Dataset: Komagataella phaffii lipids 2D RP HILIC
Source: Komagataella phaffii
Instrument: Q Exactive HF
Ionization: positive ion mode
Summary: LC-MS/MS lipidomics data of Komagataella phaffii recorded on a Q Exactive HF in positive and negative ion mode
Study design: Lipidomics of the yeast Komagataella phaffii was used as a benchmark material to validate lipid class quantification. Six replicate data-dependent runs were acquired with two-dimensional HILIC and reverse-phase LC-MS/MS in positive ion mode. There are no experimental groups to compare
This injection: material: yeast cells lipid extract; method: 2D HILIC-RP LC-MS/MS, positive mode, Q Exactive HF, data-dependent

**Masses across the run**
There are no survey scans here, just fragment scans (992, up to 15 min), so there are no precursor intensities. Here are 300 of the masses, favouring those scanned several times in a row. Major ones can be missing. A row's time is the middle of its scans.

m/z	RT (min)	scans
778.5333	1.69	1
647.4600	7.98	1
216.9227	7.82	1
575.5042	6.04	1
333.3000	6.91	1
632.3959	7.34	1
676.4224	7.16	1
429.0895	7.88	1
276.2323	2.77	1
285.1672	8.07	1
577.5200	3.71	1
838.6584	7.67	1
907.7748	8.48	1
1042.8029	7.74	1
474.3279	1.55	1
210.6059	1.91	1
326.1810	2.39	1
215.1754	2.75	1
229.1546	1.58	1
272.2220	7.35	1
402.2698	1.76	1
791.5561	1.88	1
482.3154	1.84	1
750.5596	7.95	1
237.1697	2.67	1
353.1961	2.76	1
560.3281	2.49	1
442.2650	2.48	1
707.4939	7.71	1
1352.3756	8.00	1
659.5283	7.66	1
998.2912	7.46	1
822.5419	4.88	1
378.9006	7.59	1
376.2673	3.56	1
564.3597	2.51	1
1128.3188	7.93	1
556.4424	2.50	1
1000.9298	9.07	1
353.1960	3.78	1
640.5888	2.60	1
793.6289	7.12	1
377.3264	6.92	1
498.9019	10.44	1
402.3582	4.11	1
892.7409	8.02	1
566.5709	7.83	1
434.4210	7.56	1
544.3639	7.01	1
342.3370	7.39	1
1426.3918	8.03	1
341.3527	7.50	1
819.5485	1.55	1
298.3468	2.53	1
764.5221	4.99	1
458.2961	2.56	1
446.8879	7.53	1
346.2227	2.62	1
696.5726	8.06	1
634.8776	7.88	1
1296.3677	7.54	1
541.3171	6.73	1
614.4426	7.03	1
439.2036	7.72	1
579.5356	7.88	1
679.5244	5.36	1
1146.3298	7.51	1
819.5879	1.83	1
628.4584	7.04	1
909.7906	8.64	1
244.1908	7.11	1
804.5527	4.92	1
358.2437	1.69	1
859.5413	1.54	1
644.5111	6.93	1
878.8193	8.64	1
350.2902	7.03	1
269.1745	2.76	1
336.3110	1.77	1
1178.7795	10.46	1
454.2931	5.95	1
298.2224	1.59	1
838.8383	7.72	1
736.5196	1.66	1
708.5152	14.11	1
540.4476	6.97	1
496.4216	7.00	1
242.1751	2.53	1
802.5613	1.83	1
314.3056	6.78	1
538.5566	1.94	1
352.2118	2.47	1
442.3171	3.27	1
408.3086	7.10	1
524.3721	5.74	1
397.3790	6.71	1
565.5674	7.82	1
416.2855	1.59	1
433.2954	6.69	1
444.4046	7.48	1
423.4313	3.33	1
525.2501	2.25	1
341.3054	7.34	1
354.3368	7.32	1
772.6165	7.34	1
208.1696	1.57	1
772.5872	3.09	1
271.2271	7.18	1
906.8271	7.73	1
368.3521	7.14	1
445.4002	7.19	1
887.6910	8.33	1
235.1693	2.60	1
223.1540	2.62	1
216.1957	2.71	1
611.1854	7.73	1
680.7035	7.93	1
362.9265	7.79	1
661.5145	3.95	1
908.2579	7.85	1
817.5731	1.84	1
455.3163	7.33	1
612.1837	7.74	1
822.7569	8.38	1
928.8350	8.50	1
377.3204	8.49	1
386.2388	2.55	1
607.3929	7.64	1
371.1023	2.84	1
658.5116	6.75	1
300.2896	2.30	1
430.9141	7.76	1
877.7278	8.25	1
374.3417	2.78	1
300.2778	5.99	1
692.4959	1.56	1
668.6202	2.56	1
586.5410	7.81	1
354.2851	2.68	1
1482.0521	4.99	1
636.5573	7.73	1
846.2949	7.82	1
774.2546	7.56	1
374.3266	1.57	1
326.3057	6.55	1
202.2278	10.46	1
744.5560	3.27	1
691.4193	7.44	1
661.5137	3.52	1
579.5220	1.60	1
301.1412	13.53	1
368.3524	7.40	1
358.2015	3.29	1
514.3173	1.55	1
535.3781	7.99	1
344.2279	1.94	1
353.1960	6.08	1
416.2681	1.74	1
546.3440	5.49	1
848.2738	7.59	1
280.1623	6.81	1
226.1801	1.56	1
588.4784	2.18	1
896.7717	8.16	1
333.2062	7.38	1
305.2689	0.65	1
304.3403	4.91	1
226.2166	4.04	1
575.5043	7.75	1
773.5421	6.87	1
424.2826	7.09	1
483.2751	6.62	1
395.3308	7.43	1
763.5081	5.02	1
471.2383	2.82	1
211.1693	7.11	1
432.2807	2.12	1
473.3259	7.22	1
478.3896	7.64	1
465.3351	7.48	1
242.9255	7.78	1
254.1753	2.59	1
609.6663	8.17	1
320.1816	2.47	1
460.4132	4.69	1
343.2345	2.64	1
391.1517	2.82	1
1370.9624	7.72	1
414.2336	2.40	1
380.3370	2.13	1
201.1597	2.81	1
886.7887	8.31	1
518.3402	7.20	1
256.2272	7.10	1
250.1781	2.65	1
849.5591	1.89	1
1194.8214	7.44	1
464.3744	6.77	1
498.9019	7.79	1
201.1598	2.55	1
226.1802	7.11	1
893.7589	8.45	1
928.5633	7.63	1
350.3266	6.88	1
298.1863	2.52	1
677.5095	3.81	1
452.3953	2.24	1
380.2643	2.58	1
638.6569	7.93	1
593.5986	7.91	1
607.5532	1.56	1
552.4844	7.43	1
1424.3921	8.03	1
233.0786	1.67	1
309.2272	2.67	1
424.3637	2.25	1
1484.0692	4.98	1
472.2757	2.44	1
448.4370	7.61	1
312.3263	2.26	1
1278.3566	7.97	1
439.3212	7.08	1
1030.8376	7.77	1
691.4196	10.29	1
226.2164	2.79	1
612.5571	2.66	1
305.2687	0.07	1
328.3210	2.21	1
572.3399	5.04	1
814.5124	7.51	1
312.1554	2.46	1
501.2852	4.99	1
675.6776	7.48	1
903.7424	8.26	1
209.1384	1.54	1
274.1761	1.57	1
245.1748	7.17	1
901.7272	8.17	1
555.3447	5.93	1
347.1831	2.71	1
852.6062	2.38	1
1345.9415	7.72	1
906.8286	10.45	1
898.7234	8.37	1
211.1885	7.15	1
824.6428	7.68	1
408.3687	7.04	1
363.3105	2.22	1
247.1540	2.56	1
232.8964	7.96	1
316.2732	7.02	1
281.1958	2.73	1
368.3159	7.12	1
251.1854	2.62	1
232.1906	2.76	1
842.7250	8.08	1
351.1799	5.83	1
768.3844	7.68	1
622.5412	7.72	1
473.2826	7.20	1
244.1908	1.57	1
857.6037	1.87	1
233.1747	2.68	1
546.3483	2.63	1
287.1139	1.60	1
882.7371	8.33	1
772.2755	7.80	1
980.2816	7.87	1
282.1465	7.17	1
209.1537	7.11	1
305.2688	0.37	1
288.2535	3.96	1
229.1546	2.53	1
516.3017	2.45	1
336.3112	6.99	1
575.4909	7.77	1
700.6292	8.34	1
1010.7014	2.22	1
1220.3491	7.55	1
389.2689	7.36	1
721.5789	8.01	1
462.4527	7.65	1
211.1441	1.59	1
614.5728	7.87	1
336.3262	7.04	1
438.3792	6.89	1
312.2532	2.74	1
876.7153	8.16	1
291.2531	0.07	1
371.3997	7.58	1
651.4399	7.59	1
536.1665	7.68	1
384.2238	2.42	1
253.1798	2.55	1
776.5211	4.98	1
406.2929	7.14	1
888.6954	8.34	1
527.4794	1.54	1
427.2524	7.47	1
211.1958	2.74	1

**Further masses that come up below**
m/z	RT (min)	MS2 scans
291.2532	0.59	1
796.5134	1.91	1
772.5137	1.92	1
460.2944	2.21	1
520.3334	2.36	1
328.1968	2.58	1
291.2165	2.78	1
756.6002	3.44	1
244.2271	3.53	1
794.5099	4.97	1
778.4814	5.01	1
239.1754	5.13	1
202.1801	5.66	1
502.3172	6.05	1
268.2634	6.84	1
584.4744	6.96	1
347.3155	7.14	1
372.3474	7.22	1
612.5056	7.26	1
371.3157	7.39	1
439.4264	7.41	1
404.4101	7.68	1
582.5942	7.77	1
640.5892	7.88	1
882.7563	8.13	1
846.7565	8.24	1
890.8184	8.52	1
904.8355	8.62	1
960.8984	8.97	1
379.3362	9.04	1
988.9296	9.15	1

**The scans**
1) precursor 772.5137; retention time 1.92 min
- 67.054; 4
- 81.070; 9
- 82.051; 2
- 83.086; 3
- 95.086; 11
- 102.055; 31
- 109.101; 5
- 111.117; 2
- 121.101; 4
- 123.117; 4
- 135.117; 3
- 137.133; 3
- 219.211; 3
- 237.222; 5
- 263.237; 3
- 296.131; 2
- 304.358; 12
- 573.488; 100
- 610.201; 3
[M+H]+ of PS 35:3, C41H74NO10P. (p = 0.94).
Peaks:
- m/z 573.488 C37H65O4+ loss of C4H10NO6P
- m/z 237.222 C16H29O+
- m/z 109.101 C8H13+
- m/z 102.055 C4H8NO2+
- m/z 95.086 C7H11+
- m/z 81.070 C6H9+
- m/z 67.054 C5H7+

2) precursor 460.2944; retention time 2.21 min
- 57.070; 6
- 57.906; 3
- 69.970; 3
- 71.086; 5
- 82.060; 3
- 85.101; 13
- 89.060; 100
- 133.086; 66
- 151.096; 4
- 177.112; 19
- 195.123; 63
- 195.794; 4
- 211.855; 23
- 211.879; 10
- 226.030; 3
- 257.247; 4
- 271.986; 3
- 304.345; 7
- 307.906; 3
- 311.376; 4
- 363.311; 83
[M+NH4]+ of C20H42O8S; probably CCCCCCCCCCCCOCCOCCOCCOCCOS(=O)(=O)O or a near isomer. (p = 0.74). Class: Organic sulfuric acids and derivatives.
Peaks:
- m/z 363.311 C20H43O5+ loss of H3NO3S
- m/z 257.247 C16H33O2+
- m/z 195.123 C8H19O5+
- m/z 177.112 C8H17O4+
- m/z 151.096 C6H15O4+
- m/z 133.086 C6H13O3+
- m/z 89.060 C4H9O2+
- m/z 85.101 C6H13+
- m/z 71.086 C5H11+
- m/z 57.070 C4H9+

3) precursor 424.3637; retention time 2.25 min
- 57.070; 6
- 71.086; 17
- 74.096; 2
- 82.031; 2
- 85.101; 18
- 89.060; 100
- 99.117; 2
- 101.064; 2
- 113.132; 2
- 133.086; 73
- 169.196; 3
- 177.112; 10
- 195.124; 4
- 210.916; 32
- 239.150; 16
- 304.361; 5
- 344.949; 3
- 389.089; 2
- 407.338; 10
Laureth-5, CCCCCCCCCCCCOCCOCCOCCOCCOCCO or a close isomer (C22H46O6, [M+NH4]+). (p = 0.91). Class: Organooxygen compounds.
Peaks:
- m/z 407.338 C22H47O6+ loss of NH3
- m/z 239.150 C10H23O6+ loss of C12H27N
- m/z 85.101 C6H13+
- m/z 71.086 C5H11+
- m/z 57.070 C4H9+
Possible structures for C22H46O6 [M+NH4]+ (probability):
- Laureth-5, CCCCCCCCCCCCOCCOCCOCCOCCOCCO: 0.48
- CCCCCC(C)CCCCCOCCOCCOCCOCCOCCO: 0.07
- CCCCCCCCC(C)CCOCCOCCOCCOCCOCCO: 0.06
- CCCCCCC(C)CCCCOCCOCCOCCOCCOCCO: 0.03
- something else: 0.36

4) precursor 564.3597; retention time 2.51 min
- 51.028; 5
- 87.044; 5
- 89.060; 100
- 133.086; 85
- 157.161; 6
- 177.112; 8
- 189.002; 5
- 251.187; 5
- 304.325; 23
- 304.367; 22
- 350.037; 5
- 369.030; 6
C24H50O13, seen as [M+NH4]+; assigned to dodecaethylene glycol, OCCOCCOCCOCCOCCOCCOCCOCCOCCOCCOCCOCCO. (p = 0.93).
Peaks:
- m/z 251.187 C12H27O5+
- m/z 189.002 C6H5O7+
- m/z 177.112 C8H17O4+ (*CCOCCOCCOCCO)
- m/z 133.086 C6H13O3+ (*CCOCCOCCO)
- m/z 89.060 C4H9O2+ (*CCOCCO)
- m/z 87.044 C4H7O2+
Possible structures for C24H50O13 [M+NH4]+ (probability):
- dodecaethylene glycol, OCCOCCOCCOCCOCCOCCOCCOCCOCCOCCOCCOCCO: 0.93
- something else: 0.07

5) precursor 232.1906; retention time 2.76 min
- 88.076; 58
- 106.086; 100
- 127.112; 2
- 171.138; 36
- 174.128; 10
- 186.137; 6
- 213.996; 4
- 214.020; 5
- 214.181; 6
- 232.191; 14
[M+H]+ of C12H25NO3, probably N,N-bis(2-hydroxyethyl)octanamide, CCCCCCCC(=O)N(CCO)CCO. (p = 0.78).
Peaks:
- m/z 232.191 C12H26NO3+ precursor
- m/z 214.181 C12H24NO2+ loss of H2O
- m/z 171.138 C10H19O2+ loss of C2H7NO
- m/z 106.086 C4H12NO2+ (*N(CCO)CCO)
- m/z 88.076 C4H10NO+ loss of C8H16O2
Possible structures for C12H25NO3 [M+H]+ (probability):
- N,N-bis(2-hydroxyethyl)octanamide, CCCCCCCC(=O)N(CCO)CCO: 0.78
- something else: 0.22

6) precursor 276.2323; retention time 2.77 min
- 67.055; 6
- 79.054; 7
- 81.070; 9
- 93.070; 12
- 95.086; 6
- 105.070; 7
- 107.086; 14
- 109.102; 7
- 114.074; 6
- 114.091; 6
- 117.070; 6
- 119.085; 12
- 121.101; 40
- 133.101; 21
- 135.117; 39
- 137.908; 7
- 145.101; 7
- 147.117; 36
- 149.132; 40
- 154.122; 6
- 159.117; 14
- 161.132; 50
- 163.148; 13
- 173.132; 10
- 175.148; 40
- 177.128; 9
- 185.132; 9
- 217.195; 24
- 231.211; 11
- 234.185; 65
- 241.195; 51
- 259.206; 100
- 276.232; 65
A weak lead: FA 18:4 amide, C18H29NO, [M+H]+. (p = 0.56).
Peaks:
- m/z 276.232 C18H30NO+ precursor
- m/z 259.206 C18H27O+ loss of NH3
- m/z 241.195 C18H25+ loss of H2O + NH3
- m/z 234.185 C15H24NO+ loss of C3H6
- m/z 231.211 C17H27+ loss of CH3NO
- m/z 217.195 C16H25+ loss of C2H5NO
- m/z 177.128 C12H17O+ loss of C6H13N
- m/z 175.148 C13H19+ loss of C5H11NO
- m/z 173.132 C13H17+ loss of C5H13NO
- m/z 163.148 C12H19+ loss of C6H11NO
- m/z 161.132 C12H17+ loss of C6H13NO
- m/z 159.117 C12H15+ loss of C6H15NO
- m/z 149.132 C11H17+ loss of C7H13NO
- m/z 147.117 C11H15+ loss of C7H15NO
- m/z 145.101 C11H13+ loss of C7H17NO
- m/z 135.117 C10H15+ loss of C8H15NO
- m/z 133.101 C10H13+ loss of C8H17NO
- m/z 121.101 C9H13+ loss of C9H17NO
- m/z 119.085 C9H11+ loss of C9H19NO
- m/z 117.070 C9H9+ loss of C9H21NO
- m/z 114.091 C6H12NO+ loss of C12H18
- m/z 109.102 C8H13+ loss of C10H17NO
- m/z 107.086 C8H11+ loss of C10H19NO
- m/z 105.070 C8H9+ loss of C10H21NO
- m/z 95.086 C7H11+ loss of C11H19NO
- m/z 93.070 C7H9+ loss of C11H21NO
- m/z 81.070 C6H9+ loss of C12H21NO
- m/z 79.054 C6H7+ loss of C12H23NO
- m/z 67.055 C5H7+

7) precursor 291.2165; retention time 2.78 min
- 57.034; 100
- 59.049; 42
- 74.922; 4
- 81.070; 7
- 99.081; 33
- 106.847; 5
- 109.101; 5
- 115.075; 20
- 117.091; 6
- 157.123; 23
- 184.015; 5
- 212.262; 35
Tentatively C=CCOCC(C)OCC(C)OCC(C)OCC(C)O or a related isomer (C15H30O5, [M+H]+). (p = 0.51).
Peaks:
- m/z 157.123 C9H17O2+ loss of C6H14O3
- m/z 117.091 C6H13O2+ loss of C9H18O3
- m/z 115.075 C6H11O2+ loss of C9H20O3
- m/z 109.101 C8H13+
- m/z 99.081 C6H11O+ loss of C9H20O4
- m/z 81.070 C6H9+
- m/z 59.049 C3H7O+
- m/z 57.034 C3H5O+
Possible structures for C15H30O5 [M+H]+ (probability):
- C=CCOCC(C)OCC(C)OCC(C)OCC(C)O: 0.40
- 2-[2-[2-(2-prop-2-enoxypropoxy)propoxy]propoxy]propan-1-ol, C=CCOC(C)COC(C)COC(C)COC(C)CO: 0.18
- something else: 0.42

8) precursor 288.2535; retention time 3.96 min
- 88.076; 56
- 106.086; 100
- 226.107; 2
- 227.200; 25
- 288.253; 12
Lauryl diethanolamide, CCCCCCCCCCCC(=O)N(CCO)CCO or a close isomer (C16H33NO3, [M+H]+). (p = 0.99).
Peaks:
- m/z 288.253 C16H34NO3+ precursor
- m/z 227.200 C14H27O2+ loss of C2H7NO
- m/z 106.086 C4H12NO2+ loss of C12H22O
- m/z 88.076 C4H10NO+
Possible structures for C16H33NO3 [M+H]+ (probability):
- Lauryl diethanolamide, CCCCCCCCCCCC(=O)N(CCO)CCO: 0.16
- something else: 0.84

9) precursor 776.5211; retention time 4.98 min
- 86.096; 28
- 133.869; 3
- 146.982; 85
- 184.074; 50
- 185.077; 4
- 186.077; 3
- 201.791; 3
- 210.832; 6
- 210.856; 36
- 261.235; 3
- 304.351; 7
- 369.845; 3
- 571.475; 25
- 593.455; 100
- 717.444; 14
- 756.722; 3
A weak lead: PC 34:4, C42H76NO8P, [M+Na]+. (p = 0.51).
Peaks:
- m/z 717.444 C39H67NaO8P+ loss of C3H9N
- m/z 146.982 C2H5NaO4P+
- m/z 86.096 C5H12N+

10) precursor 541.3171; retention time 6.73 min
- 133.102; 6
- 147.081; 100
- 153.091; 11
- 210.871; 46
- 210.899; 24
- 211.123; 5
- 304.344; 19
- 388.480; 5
[M+H]+ of C32H44O7; best candidate, uncertain: Ciclesonide, CC(C)C(=O)OCC(=O)C12OC(C3CCCCC3)OC1CC1C3CCC4=CC(=O)C=CC4(C)C3C(O)CC12C. (p = 0.68).
Peaks:
- m/z 153.091 C9H13O2+
- m/z 147.081 C10H11O+
- m/z 133.102 C10H13+
Possible structures for C32H44O7 [M+H]+ (probability):
- Ciclesonide, CC(C)C(=O)OCC(=O)C12OC(C3CCCCC3)OC1CC1C3CCC4=CC(=O)C=CC4(C)C3C(O)CC12C: 0.68
- something else: 0.32

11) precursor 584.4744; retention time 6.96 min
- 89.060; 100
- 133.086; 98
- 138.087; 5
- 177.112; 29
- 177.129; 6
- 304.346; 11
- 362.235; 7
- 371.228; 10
Tentatively CCCCCCCCCCCCCCOCCOCCOCCOCCOCCOCCOCCOCCO or a related isomer (C30H62O9, [M+NH4]+). (p = 0.60). Class: Organooxygen compounds.
Peaks:
- m/z 371.228 C16H35O9+
- m/z 177.112 C8H17O4+
- m/z 133.086 C6H13O3+
- m/z 89.060 C4H9O2+

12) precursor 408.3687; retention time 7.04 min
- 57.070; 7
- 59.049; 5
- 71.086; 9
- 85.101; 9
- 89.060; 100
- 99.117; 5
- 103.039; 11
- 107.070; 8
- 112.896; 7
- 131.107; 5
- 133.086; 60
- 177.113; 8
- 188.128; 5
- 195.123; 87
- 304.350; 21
Tentatively 2-[2-[2-(2-tetradecoxyethoxy)ethoxy]ethoxy]ethanol, CCCCCCCCCCCCCCOCCOCCOCCOCCO or a related isomer (C22H46O5, [M+NH4]+). (p = 0.62).
Peaks:
- m/z 195.123 C8H19O5+
- m/z 188.128 C9H18NO3+
- m/z 131.107 C7H15O2+
- m/z 107.070 C4H11O3+
- m/z 103.039 C4H7O3+
- m/z 99.117 C7H15+
- m/z 85.101 C6H13+
- m/z 71.086 C5H11+
- m/z 59.049 C3H7O+
- m/z 57.070 C4H9+

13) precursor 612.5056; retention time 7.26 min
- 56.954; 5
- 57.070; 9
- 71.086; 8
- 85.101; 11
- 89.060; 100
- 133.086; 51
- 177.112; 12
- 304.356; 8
Tentatively CCCCCCCCCCCCCCCCOCCOCCOCCOCCOCCOCCOCCOCCO or a related isomer (C32H66O9, [M+NH4]+). (p = 0.51).
Peaks:
- m/z 85.101 C6H13+
- m/z 71.086 C5H11+
- m/z 57.070 C4H9+

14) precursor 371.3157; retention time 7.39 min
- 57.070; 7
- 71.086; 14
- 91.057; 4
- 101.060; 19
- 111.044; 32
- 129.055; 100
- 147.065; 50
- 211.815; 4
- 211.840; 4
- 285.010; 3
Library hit: Di(2-ethylhexyl) adipate; C22H42O4; [M+H]+; C(OC(=O)CCCCC(=O)OCC(CC)CCCC)C(CC)CCCC.
Peaks:
- m/z 147.065 C6H11O4+
- m/z 129.055 C6H9O3+
- m/z 111.044 C6H7O2+
- m/z 101.060 C5H9O2+
- m/z 71.086 C5H11+
- m/z 57.070 C4H9+ (*CCCC)

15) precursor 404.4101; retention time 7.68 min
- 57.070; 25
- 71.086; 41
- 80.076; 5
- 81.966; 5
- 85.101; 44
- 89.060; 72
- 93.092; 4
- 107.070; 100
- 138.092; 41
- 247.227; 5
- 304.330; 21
Tentatively 2-(2-icosoxyethoxy)ethanol, CCCCCCCCCCCCCCCCCCCCOCCOCCO or a related isomer (C24H50O3, [M+NH4]+). (p = 0.66).
Peaks:
- m/z 247.227 C14H31O3+ loss of C10H23N
- m/z 107.070 C4H11O3+
- m/z 85.101 C6H13+
- m/z 71.086 C5H11+
- m/z 57.070 C4H9+

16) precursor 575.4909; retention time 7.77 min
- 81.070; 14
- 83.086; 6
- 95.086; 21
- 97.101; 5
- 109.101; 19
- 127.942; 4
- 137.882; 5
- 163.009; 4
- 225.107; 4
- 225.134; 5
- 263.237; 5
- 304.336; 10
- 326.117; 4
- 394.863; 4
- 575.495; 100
Tentatively N-[2-(hexadecanoylamino)ethyl]hexadecanamide, CCCCCCCCCCCCCCCC(=O)NCCNC(=O)CCCCCCCCCCCCCCC or a related isomer (C34H68N2O2, [M+K]+). This ion alone may not settle the call. (p = 0.62).
Peaks:
- m/z 575.495 C34H68KN2O2+ precursor
- m/z 263.237 C18H31O+
- m/z 109.101 C8H13+
- m/z 97.101 C7H13+
- m/z 95.086 C7H11+
- m/z 83.086 C6H11+
- m/z 81.070 C6H9+

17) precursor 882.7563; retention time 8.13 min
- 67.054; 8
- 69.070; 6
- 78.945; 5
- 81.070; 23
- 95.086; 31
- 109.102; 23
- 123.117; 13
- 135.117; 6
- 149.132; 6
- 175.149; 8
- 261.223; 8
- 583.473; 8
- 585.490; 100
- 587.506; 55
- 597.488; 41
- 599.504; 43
Level 3: TG 53:6 | C56H96O6 | [M+NH4]+.
Peaks:
- m/z 599.504 C39H67O4+
- m/z 597.488 C39H65O4+
- m/z 587.506 C38H67O4+
- m/z 585.490 C38H65O4+
- m/z 583.473 C38H63O4+
- m/z 261.223 C18H29O+
- m/z 175.149 C13H19+
- m/z 149.132 C11H17+
- m/z 135.117 C10H15+
- m/z 123.117 C9H15+
- m/z 109.102 C8H13+
- m/z 95.086 C7H11+
- m/z 81.070 C6H9+
- m/z 69.070 C5H9+
- m/z 67.054 C5H7+

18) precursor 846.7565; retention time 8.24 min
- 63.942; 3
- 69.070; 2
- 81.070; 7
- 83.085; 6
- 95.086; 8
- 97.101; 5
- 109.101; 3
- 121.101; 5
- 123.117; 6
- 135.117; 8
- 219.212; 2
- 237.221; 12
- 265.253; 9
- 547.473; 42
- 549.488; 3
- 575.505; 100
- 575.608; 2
Lipid: TG 50:3 (C53H96O6, [M+NH4]+).
Peaks:
- m/z 575.505 C37H67O4+
- m/z 547.473 C35H63O4+
- m/z 265.253 C18H33O+
- m/z 237.221 C16H29O+
- m/z 135.117 C10H15+
- m/z 123.117 C9H15+
- m/z 121.101 C9H13+
- m/z 97.101 C7H13+
- m/z 95.086 C7H11+
- m/z 83.085 C6H11+
- m/z 81.070 C6H9+

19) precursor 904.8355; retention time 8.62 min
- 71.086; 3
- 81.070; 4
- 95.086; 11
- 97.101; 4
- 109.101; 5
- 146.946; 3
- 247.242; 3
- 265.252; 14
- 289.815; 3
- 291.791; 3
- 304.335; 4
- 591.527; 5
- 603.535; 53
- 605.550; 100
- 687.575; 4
[M+NH4]+ of TG 54:2, C57H106O6 (rule-based lipid annotation).
Peaks:
- m/z 605.550 C39H73O4+
- m/z 603.535 C39H71O4+
- m/z 265.252 C18H33O+
- m/z 109.101 C8H13+
- m/z 95.086 C7H11+
- m/z 81.070 C6H9+

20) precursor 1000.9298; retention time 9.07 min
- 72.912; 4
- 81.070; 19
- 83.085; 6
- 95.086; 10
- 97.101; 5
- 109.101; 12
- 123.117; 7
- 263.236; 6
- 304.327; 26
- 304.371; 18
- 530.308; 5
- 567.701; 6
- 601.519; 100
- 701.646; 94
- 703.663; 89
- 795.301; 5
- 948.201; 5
Level 3: TG 61:3 | C64H118O6 | [M+NH4]+. Only the total of carbons and double bonds is known.
Peaks:
- m/z 703.663 C46H87O4+
- m/z 701.646 C46H85O4+
- m/z 601.519 C39H69O4+
- m/z 263.236 C18H31O+
- m/z 123.117 C9H15+
- m/z 109.101 C8H13+
- m/z 97.101 C7H13+
- m/z 95.086 C7H11+
- m/z 83.085 C6H11+
- m/z 81.070 C6H9+

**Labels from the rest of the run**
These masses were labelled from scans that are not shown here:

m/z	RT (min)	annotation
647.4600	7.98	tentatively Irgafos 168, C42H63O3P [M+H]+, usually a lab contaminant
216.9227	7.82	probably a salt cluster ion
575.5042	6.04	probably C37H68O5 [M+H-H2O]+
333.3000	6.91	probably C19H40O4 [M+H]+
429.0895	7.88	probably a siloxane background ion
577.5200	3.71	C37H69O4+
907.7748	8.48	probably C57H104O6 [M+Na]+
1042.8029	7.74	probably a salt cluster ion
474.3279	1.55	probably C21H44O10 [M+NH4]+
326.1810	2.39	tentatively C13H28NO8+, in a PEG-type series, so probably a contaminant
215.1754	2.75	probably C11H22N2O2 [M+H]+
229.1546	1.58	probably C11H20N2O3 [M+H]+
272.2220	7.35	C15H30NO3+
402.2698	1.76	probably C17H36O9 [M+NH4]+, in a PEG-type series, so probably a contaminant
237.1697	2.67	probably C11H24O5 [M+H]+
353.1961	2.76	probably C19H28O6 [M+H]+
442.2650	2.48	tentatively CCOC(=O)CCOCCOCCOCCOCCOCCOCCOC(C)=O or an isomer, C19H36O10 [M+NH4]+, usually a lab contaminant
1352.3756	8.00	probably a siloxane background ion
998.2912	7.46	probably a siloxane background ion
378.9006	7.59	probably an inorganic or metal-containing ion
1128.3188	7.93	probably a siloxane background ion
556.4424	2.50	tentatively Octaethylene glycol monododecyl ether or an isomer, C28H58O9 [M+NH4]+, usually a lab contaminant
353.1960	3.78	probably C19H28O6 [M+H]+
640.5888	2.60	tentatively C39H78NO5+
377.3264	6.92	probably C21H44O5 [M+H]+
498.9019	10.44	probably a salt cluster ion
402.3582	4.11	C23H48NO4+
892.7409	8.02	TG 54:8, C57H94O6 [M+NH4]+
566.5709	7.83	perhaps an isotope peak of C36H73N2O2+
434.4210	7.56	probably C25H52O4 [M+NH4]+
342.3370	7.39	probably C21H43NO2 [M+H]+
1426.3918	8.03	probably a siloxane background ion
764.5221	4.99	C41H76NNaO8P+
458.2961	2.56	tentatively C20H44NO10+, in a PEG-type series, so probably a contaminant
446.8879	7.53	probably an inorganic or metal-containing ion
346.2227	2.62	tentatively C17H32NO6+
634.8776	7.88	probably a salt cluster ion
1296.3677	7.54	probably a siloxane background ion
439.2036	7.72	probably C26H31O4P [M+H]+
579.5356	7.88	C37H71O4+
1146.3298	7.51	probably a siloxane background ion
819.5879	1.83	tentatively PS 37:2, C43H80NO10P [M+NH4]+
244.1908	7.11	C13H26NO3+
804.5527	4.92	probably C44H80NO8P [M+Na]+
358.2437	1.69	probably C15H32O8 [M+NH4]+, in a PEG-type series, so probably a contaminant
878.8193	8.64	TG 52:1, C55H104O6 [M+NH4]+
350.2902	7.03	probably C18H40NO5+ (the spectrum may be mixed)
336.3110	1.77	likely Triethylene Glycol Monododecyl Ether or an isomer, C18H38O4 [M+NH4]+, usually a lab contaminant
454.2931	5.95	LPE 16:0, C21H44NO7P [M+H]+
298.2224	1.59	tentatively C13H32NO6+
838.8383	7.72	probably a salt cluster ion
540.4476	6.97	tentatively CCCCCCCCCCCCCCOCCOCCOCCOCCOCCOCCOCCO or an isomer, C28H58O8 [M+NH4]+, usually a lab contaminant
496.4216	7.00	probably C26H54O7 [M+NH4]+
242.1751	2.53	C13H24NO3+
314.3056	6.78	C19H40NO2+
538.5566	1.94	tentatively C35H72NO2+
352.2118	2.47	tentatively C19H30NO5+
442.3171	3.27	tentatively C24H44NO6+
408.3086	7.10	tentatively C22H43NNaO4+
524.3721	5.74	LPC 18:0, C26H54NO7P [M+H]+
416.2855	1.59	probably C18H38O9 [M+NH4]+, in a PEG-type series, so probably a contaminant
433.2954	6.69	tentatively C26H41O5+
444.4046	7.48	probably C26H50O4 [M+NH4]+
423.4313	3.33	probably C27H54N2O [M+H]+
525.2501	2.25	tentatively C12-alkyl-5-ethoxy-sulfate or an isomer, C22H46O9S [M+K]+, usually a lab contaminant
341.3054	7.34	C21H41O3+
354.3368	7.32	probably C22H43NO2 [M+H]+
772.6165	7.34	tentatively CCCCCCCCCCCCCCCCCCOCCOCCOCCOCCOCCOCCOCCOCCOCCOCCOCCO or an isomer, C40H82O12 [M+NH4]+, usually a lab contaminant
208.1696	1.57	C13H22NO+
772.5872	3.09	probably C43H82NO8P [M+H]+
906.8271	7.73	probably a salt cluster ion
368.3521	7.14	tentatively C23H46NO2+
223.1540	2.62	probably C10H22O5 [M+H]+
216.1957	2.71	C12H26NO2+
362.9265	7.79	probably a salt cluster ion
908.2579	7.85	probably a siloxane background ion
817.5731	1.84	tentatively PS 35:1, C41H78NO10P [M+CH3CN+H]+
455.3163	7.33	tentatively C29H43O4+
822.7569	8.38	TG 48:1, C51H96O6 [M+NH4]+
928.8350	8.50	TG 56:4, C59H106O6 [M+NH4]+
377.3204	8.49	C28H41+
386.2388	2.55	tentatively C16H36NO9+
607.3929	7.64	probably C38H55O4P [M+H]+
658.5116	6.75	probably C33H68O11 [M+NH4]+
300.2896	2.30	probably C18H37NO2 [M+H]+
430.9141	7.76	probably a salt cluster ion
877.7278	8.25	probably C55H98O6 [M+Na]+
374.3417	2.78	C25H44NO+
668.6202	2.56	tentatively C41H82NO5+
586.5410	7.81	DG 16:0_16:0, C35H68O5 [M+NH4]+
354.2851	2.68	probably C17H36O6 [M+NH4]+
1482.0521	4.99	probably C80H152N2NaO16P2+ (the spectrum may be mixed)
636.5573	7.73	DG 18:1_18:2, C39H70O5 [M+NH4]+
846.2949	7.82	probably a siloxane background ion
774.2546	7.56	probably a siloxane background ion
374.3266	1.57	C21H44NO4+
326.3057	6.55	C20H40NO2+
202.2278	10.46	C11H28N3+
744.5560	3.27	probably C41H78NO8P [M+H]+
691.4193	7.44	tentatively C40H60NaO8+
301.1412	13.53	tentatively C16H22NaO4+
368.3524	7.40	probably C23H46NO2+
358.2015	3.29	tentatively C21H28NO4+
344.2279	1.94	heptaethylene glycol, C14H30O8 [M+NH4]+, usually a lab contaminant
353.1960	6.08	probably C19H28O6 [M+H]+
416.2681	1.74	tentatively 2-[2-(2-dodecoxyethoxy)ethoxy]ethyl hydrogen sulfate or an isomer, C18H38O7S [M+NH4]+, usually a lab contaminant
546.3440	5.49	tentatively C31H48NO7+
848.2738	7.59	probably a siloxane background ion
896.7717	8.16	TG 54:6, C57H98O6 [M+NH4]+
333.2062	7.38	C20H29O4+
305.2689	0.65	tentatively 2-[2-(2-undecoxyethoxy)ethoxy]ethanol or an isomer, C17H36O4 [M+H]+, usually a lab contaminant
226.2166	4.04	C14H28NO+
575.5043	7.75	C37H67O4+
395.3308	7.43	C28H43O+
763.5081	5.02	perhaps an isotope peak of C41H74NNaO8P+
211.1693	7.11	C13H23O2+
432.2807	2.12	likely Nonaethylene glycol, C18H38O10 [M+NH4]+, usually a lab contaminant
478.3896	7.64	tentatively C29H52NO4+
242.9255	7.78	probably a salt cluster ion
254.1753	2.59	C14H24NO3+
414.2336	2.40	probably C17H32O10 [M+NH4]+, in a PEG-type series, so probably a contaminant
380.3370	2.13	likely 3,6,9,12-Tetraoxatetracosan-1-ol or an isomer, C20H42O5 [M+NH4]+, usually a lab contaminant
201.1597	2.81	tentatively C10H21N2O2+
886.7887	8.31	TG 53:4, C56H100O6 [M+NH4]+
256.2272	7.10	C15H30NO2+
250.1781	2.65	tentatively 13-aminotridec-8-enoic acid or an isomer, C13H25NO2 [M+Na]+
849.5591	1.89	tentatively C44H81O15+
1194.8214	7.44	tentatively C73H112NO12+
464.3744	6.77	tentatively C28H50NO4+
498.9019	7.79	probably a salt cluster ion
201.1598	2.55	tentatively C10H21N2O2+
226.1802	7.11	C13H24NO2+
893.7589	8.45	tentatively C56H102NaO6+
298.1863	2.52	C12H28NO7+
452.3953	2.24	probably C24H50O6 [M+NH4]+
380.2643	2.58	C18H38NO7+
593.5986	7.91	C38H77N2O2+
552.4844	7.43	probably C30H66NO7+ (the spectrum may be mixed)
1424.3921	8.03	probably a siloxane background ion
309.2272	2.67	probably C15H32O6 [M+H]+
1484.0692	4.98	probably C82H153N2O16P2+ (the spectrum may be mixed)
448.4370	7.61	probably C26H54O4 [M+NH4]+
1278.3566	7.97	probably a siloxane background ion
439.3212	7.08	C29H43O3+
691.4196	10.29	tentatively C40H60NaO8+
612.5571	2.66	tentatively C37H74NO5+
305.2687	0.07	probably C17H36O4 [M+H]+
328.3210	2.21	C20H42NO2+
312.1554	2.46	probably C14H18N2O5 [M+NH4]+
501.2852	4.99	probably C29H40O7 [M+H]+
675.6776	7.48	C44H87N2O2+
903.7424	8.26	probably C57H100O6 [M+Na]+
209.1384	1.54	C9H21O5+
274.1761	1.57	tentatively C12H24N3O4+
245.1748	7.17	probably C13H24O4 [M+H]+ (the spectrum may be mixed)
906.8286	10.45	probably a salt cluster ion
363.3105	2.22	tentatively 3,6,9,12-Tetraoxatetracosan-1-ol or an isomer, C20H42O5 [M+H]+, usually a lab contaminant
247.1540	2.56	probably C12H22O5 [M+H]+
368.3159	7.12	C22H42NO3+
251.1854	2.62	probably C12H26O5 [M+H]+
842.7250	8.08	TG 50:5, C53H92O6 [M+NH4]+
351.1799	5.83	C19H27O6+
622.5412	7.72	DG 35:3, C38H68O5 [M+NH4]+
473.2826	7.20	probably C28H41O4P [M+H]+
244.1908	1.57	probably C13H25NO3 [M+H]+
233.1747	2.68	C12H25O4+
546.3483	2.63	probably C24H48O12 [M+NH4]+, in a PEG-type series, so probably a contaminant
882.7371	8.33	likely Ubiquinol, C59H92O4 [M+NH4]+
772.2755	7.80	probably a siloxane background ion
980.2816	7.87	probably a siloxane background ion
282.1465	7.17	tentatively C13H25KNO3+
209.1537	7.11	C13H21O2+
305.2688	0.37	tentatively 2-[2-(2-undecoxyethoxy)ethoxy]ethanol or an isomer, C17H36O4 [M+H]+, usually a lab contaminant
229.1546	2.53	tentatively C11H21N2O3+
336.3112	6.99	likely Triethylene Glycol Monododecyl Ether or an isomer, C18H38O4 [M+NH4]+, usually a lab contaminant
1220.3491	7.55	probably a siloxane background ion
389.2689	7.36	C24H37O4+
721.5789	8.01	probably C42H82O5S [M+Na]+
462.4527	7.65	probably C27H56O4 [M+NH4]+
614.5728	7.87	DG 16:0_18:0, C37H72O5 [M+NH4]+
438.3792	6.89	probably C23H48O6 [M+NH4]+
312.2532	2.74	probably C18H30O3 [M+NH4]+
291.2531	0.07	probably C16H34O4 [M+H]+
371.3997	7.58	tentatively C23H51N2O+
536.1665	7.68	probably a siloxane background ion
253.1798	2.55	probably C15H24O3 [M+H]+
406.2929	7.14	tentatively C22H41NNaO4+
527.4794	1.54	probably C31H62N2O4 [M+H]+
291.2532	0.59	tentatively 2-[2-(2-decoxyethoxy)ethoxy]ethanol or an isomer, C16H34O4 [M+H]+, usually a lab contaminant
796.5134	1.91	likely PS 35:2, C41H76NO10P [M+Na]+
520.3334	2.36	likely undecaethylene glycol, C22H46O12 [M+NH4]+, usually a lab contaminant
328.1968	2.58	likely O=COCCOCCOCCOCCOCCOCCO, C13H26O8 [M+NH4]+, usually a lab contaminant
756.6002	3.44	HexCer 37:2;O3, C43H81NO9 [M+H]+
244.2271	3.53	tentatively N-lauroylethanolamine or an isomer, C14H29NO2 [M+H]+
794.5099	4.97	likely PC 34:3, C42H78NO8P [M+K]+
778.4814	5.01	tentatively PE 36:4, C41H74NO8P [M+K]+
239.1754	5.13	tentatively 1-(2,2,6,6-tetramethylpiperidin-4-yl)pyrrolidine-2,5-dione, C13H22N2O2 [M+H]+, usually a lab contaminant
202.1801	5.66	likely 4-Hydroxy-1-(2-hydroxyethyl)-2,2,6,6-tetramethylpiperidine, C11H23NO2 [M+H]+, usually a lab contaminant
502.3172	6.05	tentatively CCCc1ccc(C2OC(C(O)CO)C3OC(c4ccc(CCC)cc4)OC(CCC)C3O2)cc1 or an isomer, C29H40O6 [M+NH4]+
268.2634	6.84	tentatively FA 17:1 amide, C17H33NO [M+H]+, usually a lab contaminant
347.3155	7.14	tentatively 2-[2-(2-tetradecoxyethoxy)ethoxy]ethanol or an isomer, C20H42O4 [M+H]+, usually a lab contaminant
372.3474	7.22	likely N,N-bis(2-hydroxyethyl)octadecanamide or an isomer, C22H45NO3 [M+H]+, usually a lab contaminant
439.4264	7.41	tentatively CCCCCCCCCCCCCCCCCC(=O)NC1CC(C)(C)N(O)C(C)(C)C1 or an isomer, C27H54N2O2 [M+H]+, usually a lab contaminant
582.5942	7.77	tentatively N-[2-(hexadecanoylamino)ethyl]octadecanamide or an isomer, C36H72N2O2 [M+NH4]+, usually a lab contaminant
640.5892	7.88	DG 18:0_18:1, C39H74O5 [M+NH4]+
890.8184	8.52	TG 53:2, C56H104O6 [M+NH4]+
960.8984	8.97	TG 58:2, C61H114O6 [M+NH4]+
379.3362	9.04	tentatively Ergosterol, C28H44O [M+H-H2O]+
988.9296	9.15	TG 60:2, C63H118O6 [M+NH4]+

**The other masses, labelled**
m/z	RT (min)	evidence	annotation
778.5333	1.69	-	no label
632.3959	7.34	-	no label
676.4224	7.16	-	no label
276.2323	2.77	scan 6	tentatively FA 18:4 amide, C18H29NO [M+H]+
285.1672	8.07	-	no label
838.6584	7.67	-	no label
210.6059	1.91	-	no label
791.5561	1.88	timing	probably [M+NH4]+ of the molecule that gives 796.5134 (likely PS 35:2)
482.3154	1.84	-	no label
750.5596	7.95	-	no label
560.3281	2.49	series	likely an ethoxylated polymer, in a series with steps of C2H4O
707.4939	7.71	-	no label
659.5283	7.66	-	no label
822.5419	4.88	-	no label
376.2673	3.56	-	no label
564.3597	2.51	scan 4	dodecaethylene glycol, C24H50O13 [M+NH4]+, usually a lab contaminant
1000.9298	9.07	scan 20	TG 61:3, C64H118O6 [M+NH4]+
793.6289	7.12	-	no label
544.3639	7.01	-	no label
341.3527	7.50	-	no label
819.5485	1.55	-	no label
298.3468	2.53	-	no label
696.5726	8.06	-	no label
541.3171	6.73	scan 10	tentatively Ciclesonide, C32H44O7 [M+H]+
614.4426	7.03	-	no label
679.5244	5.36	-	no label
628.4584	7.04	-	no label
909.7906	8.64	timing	probably [M+Na]+ of the molecule that gives 904.8355 (TG 54:2)
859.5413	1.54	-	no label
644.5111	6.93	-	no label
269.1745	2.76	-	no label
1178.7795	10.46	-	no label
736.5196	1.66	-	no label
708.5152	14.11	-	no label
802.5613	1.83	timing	probably [M+H]+ of the molecule that gives 819.5879 (tentatively PS 37:2)
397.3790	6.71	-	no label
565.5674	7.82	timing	probably [M+H]+ of the molecule that gives 582.5942 (tentatively N-[2-(hexadecanoylamino)ethyl]octadecanamide or an isomer), usually a lab contaminant
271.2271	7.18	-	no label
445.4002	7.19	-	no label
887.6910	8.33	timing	probably [M+Na]+ of the molecule that gives 882.7371 (likely Ubiquinol)
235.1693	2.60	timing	probably [M+H-H2O]+ of the molecule that gives 253.1798 (C15H24O3)
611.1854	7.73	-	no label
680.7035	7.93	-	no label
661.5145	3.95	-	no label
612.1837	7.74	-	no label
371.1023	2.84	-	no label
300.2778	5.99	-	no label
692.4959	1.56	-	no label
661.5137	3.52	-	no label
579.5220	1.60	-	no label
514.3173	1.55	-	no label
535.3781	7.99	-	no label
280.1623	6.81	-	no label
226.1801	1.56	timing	probably [M+H-H2O]+ of the molecule that gives 244.1908 (C13H25NO3)
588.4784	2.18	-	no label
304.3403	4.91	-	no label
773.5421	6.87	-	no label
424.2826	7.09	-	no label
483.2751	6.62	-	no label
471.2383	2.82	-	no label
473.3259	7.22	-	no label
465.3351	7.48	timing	probably [M+K]+ of the molecule that gives 444.4046 (C26H50O4)
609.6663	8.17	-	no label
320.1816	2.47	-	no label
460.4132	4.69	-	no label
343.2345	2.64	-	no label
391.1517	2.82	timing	probably [M+K]+ of the molecule that gives 353.1961 (C19H28O6)
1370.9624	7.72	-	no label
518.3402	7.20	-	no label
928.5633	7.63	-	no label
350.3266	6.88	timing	probably [M+NH4]+ of the molecule that gives 333.3000 (C19H40O4)
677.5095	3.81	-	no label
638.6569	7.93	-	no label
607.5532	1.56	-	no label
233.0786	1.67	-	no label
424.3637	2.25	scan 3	Laureth-5 or an isomer, C22H46O6 [M+NH4]+, usually a lab contaminant
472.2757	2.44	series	likely an ethoxylated polymer, in a series with steps of C2H4O
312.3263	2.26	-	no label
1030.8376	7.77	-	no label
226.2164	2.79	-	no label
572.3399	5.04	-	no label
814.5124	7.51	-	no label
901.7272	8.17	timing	probably [M+Na]+ of the molecule that gives 896.7717 (TG 54:6)
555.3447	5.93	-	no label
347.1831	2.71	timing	probably [M+K]+ of the molecule that gives 309.2272 (C15H32O6)
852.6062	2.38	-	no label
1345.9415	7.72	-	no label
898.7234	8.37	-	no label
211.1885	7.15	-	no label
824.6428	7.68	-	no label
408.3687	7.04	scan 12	tentatively 2-[2-[2-(2-tetradecoxyethoxy)ethoxy]ethoxy]ethanol or an isomer, C22H46O5 [M+NH4]+, usually a lab contaminant
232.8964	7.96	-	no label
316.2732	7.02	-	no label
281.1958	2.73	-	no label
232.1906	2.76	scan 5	likely N,N-bis(2-hydroxyethyl)octanamide, C12H25NO3 [M+H]+, usually a lab contaminant
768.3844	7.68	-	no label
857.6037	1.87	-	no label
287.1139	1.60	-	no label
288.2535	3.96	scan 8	Lauryl diethanolamide or an isomer, C16H33NO3 [M+H]+, usually a lab contaminant
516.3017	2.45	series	likely an ethoxylated polymer, in a series with steps of C2H4O
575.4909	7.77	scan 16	tentatively N-[2-(hexadecanoylamino)ethyl]hexadecanamide or an isomer, C34H68N2O2 [M+K]+, usually a lab contaminant
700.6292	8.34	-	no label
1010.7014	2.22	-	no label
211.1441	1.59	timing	probably [M+H-H2O]+ of the molecule that gives 229.1546 (C11H20N2O3)
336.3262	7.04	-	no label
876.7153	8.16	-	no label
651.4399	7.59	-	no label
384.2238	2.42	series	likely an ethoxylated polymer, in a series with steps of C2H4O
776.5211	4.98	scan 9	tentatively PC 34:4, C42H76NO8P [M+Na]+
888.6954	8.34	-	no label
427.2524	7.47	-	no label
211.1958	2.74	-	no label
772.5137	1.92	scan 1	PS 35:3, C41H74NO10P [M+H]+
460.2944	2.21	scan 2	likely CCCCCCCCCCCCOCCOCCOCCOCCOS(=O)(=O)O or an isomer, C20H42O8S [M+NH4]+, usually a lab contaminant
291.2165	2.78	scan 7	tentatively C=CCOCC(C)OCC(C)OCC(C)OCC(C)O or an isomer, C15H30O5 [M+H]+, usually a lab contaminant
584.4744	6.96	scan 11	tentatively CCCCCCCCCCCCCCOCCOCCOCCOCCOCCOCCOCCOCCO or an isomer, C30H62O9 [M+NH4]+, usually a lab contaminant
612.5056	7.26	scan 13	tentatively CCCCCCCCCCCCCCCCOCCOCCOCCOCCOCCOCCOCCOCCO or an isomer, C32H66O9 [M+NH4]+, usually a lab contaminant
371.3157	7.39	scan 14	putatively Di(2-ethylhexyl) adipate, C22H42O4 [M+H]+, usually a lab contaminant
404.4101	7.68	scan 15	tentatively 2-(2-icosoxyethoxy)ethanol or an isomer, C24H50O3 [M+NH4]+, usually a lab contaminant
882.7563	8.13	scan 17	TG 53:6, C56H96O6 [M+NH4]+
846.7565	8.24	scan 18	TG 50:3, C53H96O6 [M+NH4]+
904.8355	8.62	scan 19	TG 54:2, C57H106O6 [M+NH4]+

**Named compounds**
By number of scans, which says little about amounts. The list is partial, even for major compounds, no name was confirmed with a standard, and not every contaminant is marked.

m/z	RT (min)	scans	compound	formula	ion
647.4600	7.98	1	tentatively Irgafos 168, usually a lab contaminant	C42H63O3P	[M+H]+
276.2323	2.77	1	tentatively FA 18:4 amide	C18H29NO	[M+H]+
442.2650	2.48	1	tentatively CCOC(=O)CCOCCOCCOCCOCCOCCOCCOC(C)=O or an isomer, usually a lab contaminant	C19H36O10	[M+NH4]+
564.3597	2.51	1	dodecaethylene glycol, usually a lab contaminant	C24H50O13	[M+NH4]+
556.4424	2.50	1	tentatively Octaethylene glycol monododecyl ether or an isomer, usually a lab contaminant	C28H58O9	[M+NH4]+
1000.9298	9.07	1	TG 61:3	C64H118O6	[M+NH4]+
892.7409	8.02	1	TG 54:8	C57H94O6	[M+NH4]+
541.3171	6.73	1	tentatively Ciclesonide	C32H44O7	[M+H]+
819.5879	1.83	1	tentatively PS 37:2	C43H80NO10P	[M+NH4]+
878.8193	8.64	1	TG 52:1	C55H104O6	[M+NH4]+
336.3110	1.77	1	likely Triethylene Glycol Monododecyl Ether or an isomer, usually a lab contaminant	C18H38O4	[M+NH4]+
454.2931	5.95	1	LPE 16:0	C21H44NO7P	[M+H]+
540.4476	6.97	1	tentatively CCCCCCCCCCCCCCOCCOCCOCCOCCOCCOCCOCCO or an isomer, usually a lab contaminant	C28H58O8	[M+NH4]+
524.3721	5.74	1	LPC 18:0	C26H54NO7P	[M+H]+
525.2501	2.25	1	tentatively C12-alkyl-5-ethoxy-sulfate or an isomer, usually a lab contaminant	C22H46O9S	[M+K]+
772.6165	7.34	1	tentatively CCCCCCCCCCCCCCCCCCOCCOCCOCCOCCOCCOCCOCCOCCOCCOCCOCCO or an isomer, usually a lab contaminant	C40H82O12	[M+NH4]+
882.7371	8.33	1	likely Ubiquinol	C59H92O4	[M+NH4]+
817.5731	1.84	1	tentatively PS 35:1	C41H78NO10P	[M+CH3CN+H]+
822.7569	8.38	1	TG 48:1	C51H96O6	[M+NH4]+
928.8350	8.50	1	TG 56:4	C59H106O6	[M+NH4]+
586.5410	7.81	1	DG 16:0_16:0	C35H68O5	[M+NH4]+
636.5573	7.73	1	DG 18:1_18:2	C39H70O5	[M+NH4]+
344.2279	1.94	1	heptaethylene glycol, usually a lab contaminant	C14H30O8	[M+NH4]+
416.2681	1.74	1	tentatively 2-[2-(2-dodecoxyethoxy)ethoxy]ethyl hydrogen sulfate or an isomer, usually a lab contaminant	C18H38O7S	[M+NH4]+
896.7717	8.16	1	TG 54:6	C57H98O6	[M+NH4]+
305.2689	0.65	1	tentatively 2-[2-(2-undecoxyethoxy)ethoxy]ethanol or an isomer, usually a lab contaminant	C17H36O4	[M+H]+
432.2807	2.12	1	likely Nonaethylene glycol, usually a lab contaminant	C18H38O10	[M+NH4]+
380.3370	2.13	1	likely 3,6,9,12-Tetraoxatetracosan-1-ol or an isomer, usually a lab contaminant	C20H42O5	[M+NH4]+
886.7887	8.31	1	TG 53:4	C56H100O6	[M+NH4]+
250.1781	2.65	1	tentatively 13-aminotridec-8-enoic acid or an isomer	C13H25NO2	[M+Na]+
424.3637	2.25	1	Laureth-5 or an isomer, usually a lab contaminant	C22H46O6	[M+NH4]+
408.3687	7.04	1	tentatively 2-[2-[2-(2-tetradecoxyethoxy)ethoxy]ethoxy]ethanol or an isomer, usually a lab contaminant	C22H46O5	[M+NH4]+
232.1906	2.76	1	likely N,N-bis(2-hydroxyethyl)octanamide, usually a lab contaminant	C12H25NO3	[M+H]+
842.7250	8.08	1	TG 50:5	C53H92O6	[M+NH4]+
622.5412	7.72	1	DG 35:3	C38H68O5	[M+NH4]+
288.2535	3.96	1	Lauryl diethanolamide or an isomer, usually a lab contaminant	C16H33NO3	[M+H]+
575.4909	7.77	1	tentatively N-[2-(hexadecanoylamino)ethyl]hexadecanamide or an isomer, usually a lab contaminant	C34H68N2O2	[M+K]+
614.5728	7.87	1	DG 16:0_18:0	C37H72O5	[M+NH4]+
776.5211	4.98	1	tentatively PC 34:4	C42H76NO8P	[M+Na]+
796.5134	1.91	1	likely PS 35:2	C41H76NO10P	[M+Na]+
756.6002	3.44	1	HexCer 37:2;O3	C43H81NO9	[M+H]+
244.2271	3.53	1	tentatively N-lauroylethanolamine or an isomer	C14H29NO2	[M+H]+
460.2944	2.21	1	likely CCCCCCCCCCCCOCCOCCOCCOCCOS(=O)(=O)O or an isomer, usually a lab contaminant	C20H42O8S	[M+NH4]+
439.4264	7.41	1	tentatively CCCCCCCCCCCCCCCCCC(=O)NC1CC(C)(C)N(O)C(C)(C)C1 or an isomer, usually a lab contaminant	C27H54N2O2	[M+H]+
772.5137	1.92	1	PS 35:3	C41H74NO10P	[M+H]+
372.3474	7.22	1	likely N,N-bis(2-hydroxyethyl)octadecanamide or an isomer, usually a lab contaminant	C22H45NO3	[M+H]+
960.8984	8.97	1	TG 58:2	C61H114O6	[M+NH4]+
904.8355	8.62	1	TG 54:2	C57H106O6	[M+NH4]+
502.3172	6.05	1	tentatively CCCc1ccc(C2OC(C(O)CO)C3OC(c4ccc(CCC)cc4)OC(CCC)C3O2)cc1 or an isomer	C29H40O6	[M+NH4]+
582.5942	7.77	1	tentatively N-[2-(hexadecanoylamino)ethyl]octadecanamide or an isomer, usually a lab contaminant	C36H72N2O2	[M+NH4]+
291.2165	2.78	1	tentatively C=CCOCC(C)OCC(C)OCC(C)OCC(C)O or an isomer, usually a lab contaminant	C15H30O5	[M+H]+
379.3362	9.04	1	tentatively Ergosterol	C28H44O	[M+H-H2O]+
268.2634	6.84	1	tentatively FA 17:1 amide, usually a lab contaminant	C17H33NO	[M+H]+
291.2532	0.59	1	tentatively 2-[2-(2-decoxyethoxy)ethoxy]ethanol or an isomer, usually a lab contaminant	C16H34O4	[M+H]+
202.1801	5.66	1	likely 4-Hydroxy-1-(2-hydroxyethyl)-2,2,6,6-tetramethylpiperidine, usually a lab contaminant	C11H23NO2	[M+H]+
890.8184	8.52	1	TG 53:2	C56H104O6	[M+NH4]+
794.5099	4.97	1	likely PC 34:3	C42H78NO8P	[M+K]+
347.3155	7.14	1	tentatively 2-[2-(2-tetradecoxyethoxy)ethoxy]ethanol or an isomer, usually a lab contaminant	C20H42O4	[M+H]+
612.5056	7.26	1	tentatively CCCCCCCCCCCCCCCCOCCOCCOCCOCCOCCOCCOCCOCCO or an isomer, usually a lab contaminant	C32H66O9	[M+NH4]+
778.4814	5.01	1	tentatively PE 36:4	C41H74NO8P	[M+K]+
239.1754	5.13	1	tentatively 1-(2,2,6,6-tetramethylpiperidin-4-yl)pyrrolidine-2,5-dione, usually a lab contaminant	C13H22N2O2	[M+H]+
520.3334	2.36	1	likely undecaethylene glycol, usually a lab contaminant	C22H46O12	[M+NH4]+
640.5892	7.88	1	DG 18:0_18:1	C39H74O5	[M+NH4]+
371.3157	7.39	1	putatively Di(2-ethylhexyl) adipate, usually a lab contaminant	C22H42O4	[M+H]+
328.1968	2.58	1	likely O=COCCOCCOCCOCCOCCOCCO, usually a lab contaminant	C13H26O8	[M+NH4]+
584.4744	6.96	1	tentatively CCCCCCCCCCCCCCOCCOCCOCCOCCOCCOCCOCCOCCO or an isomer, usually a lab contaminant	C30H62O9	[M+NH4]+
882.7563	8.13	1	TG 53:6	C56H96O6	[M+NH4]+
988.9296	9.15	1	TG 60:2	C63H118O6	[M+NH4]+
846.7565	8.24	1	TG 50:3	C53H96O6	[M+NH4]+
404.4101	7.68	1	tentatively 2-(2-icosoxyethoxy)ethanol or an isomer, usually a lab contaminant	C24H50O3	[M+NH4]+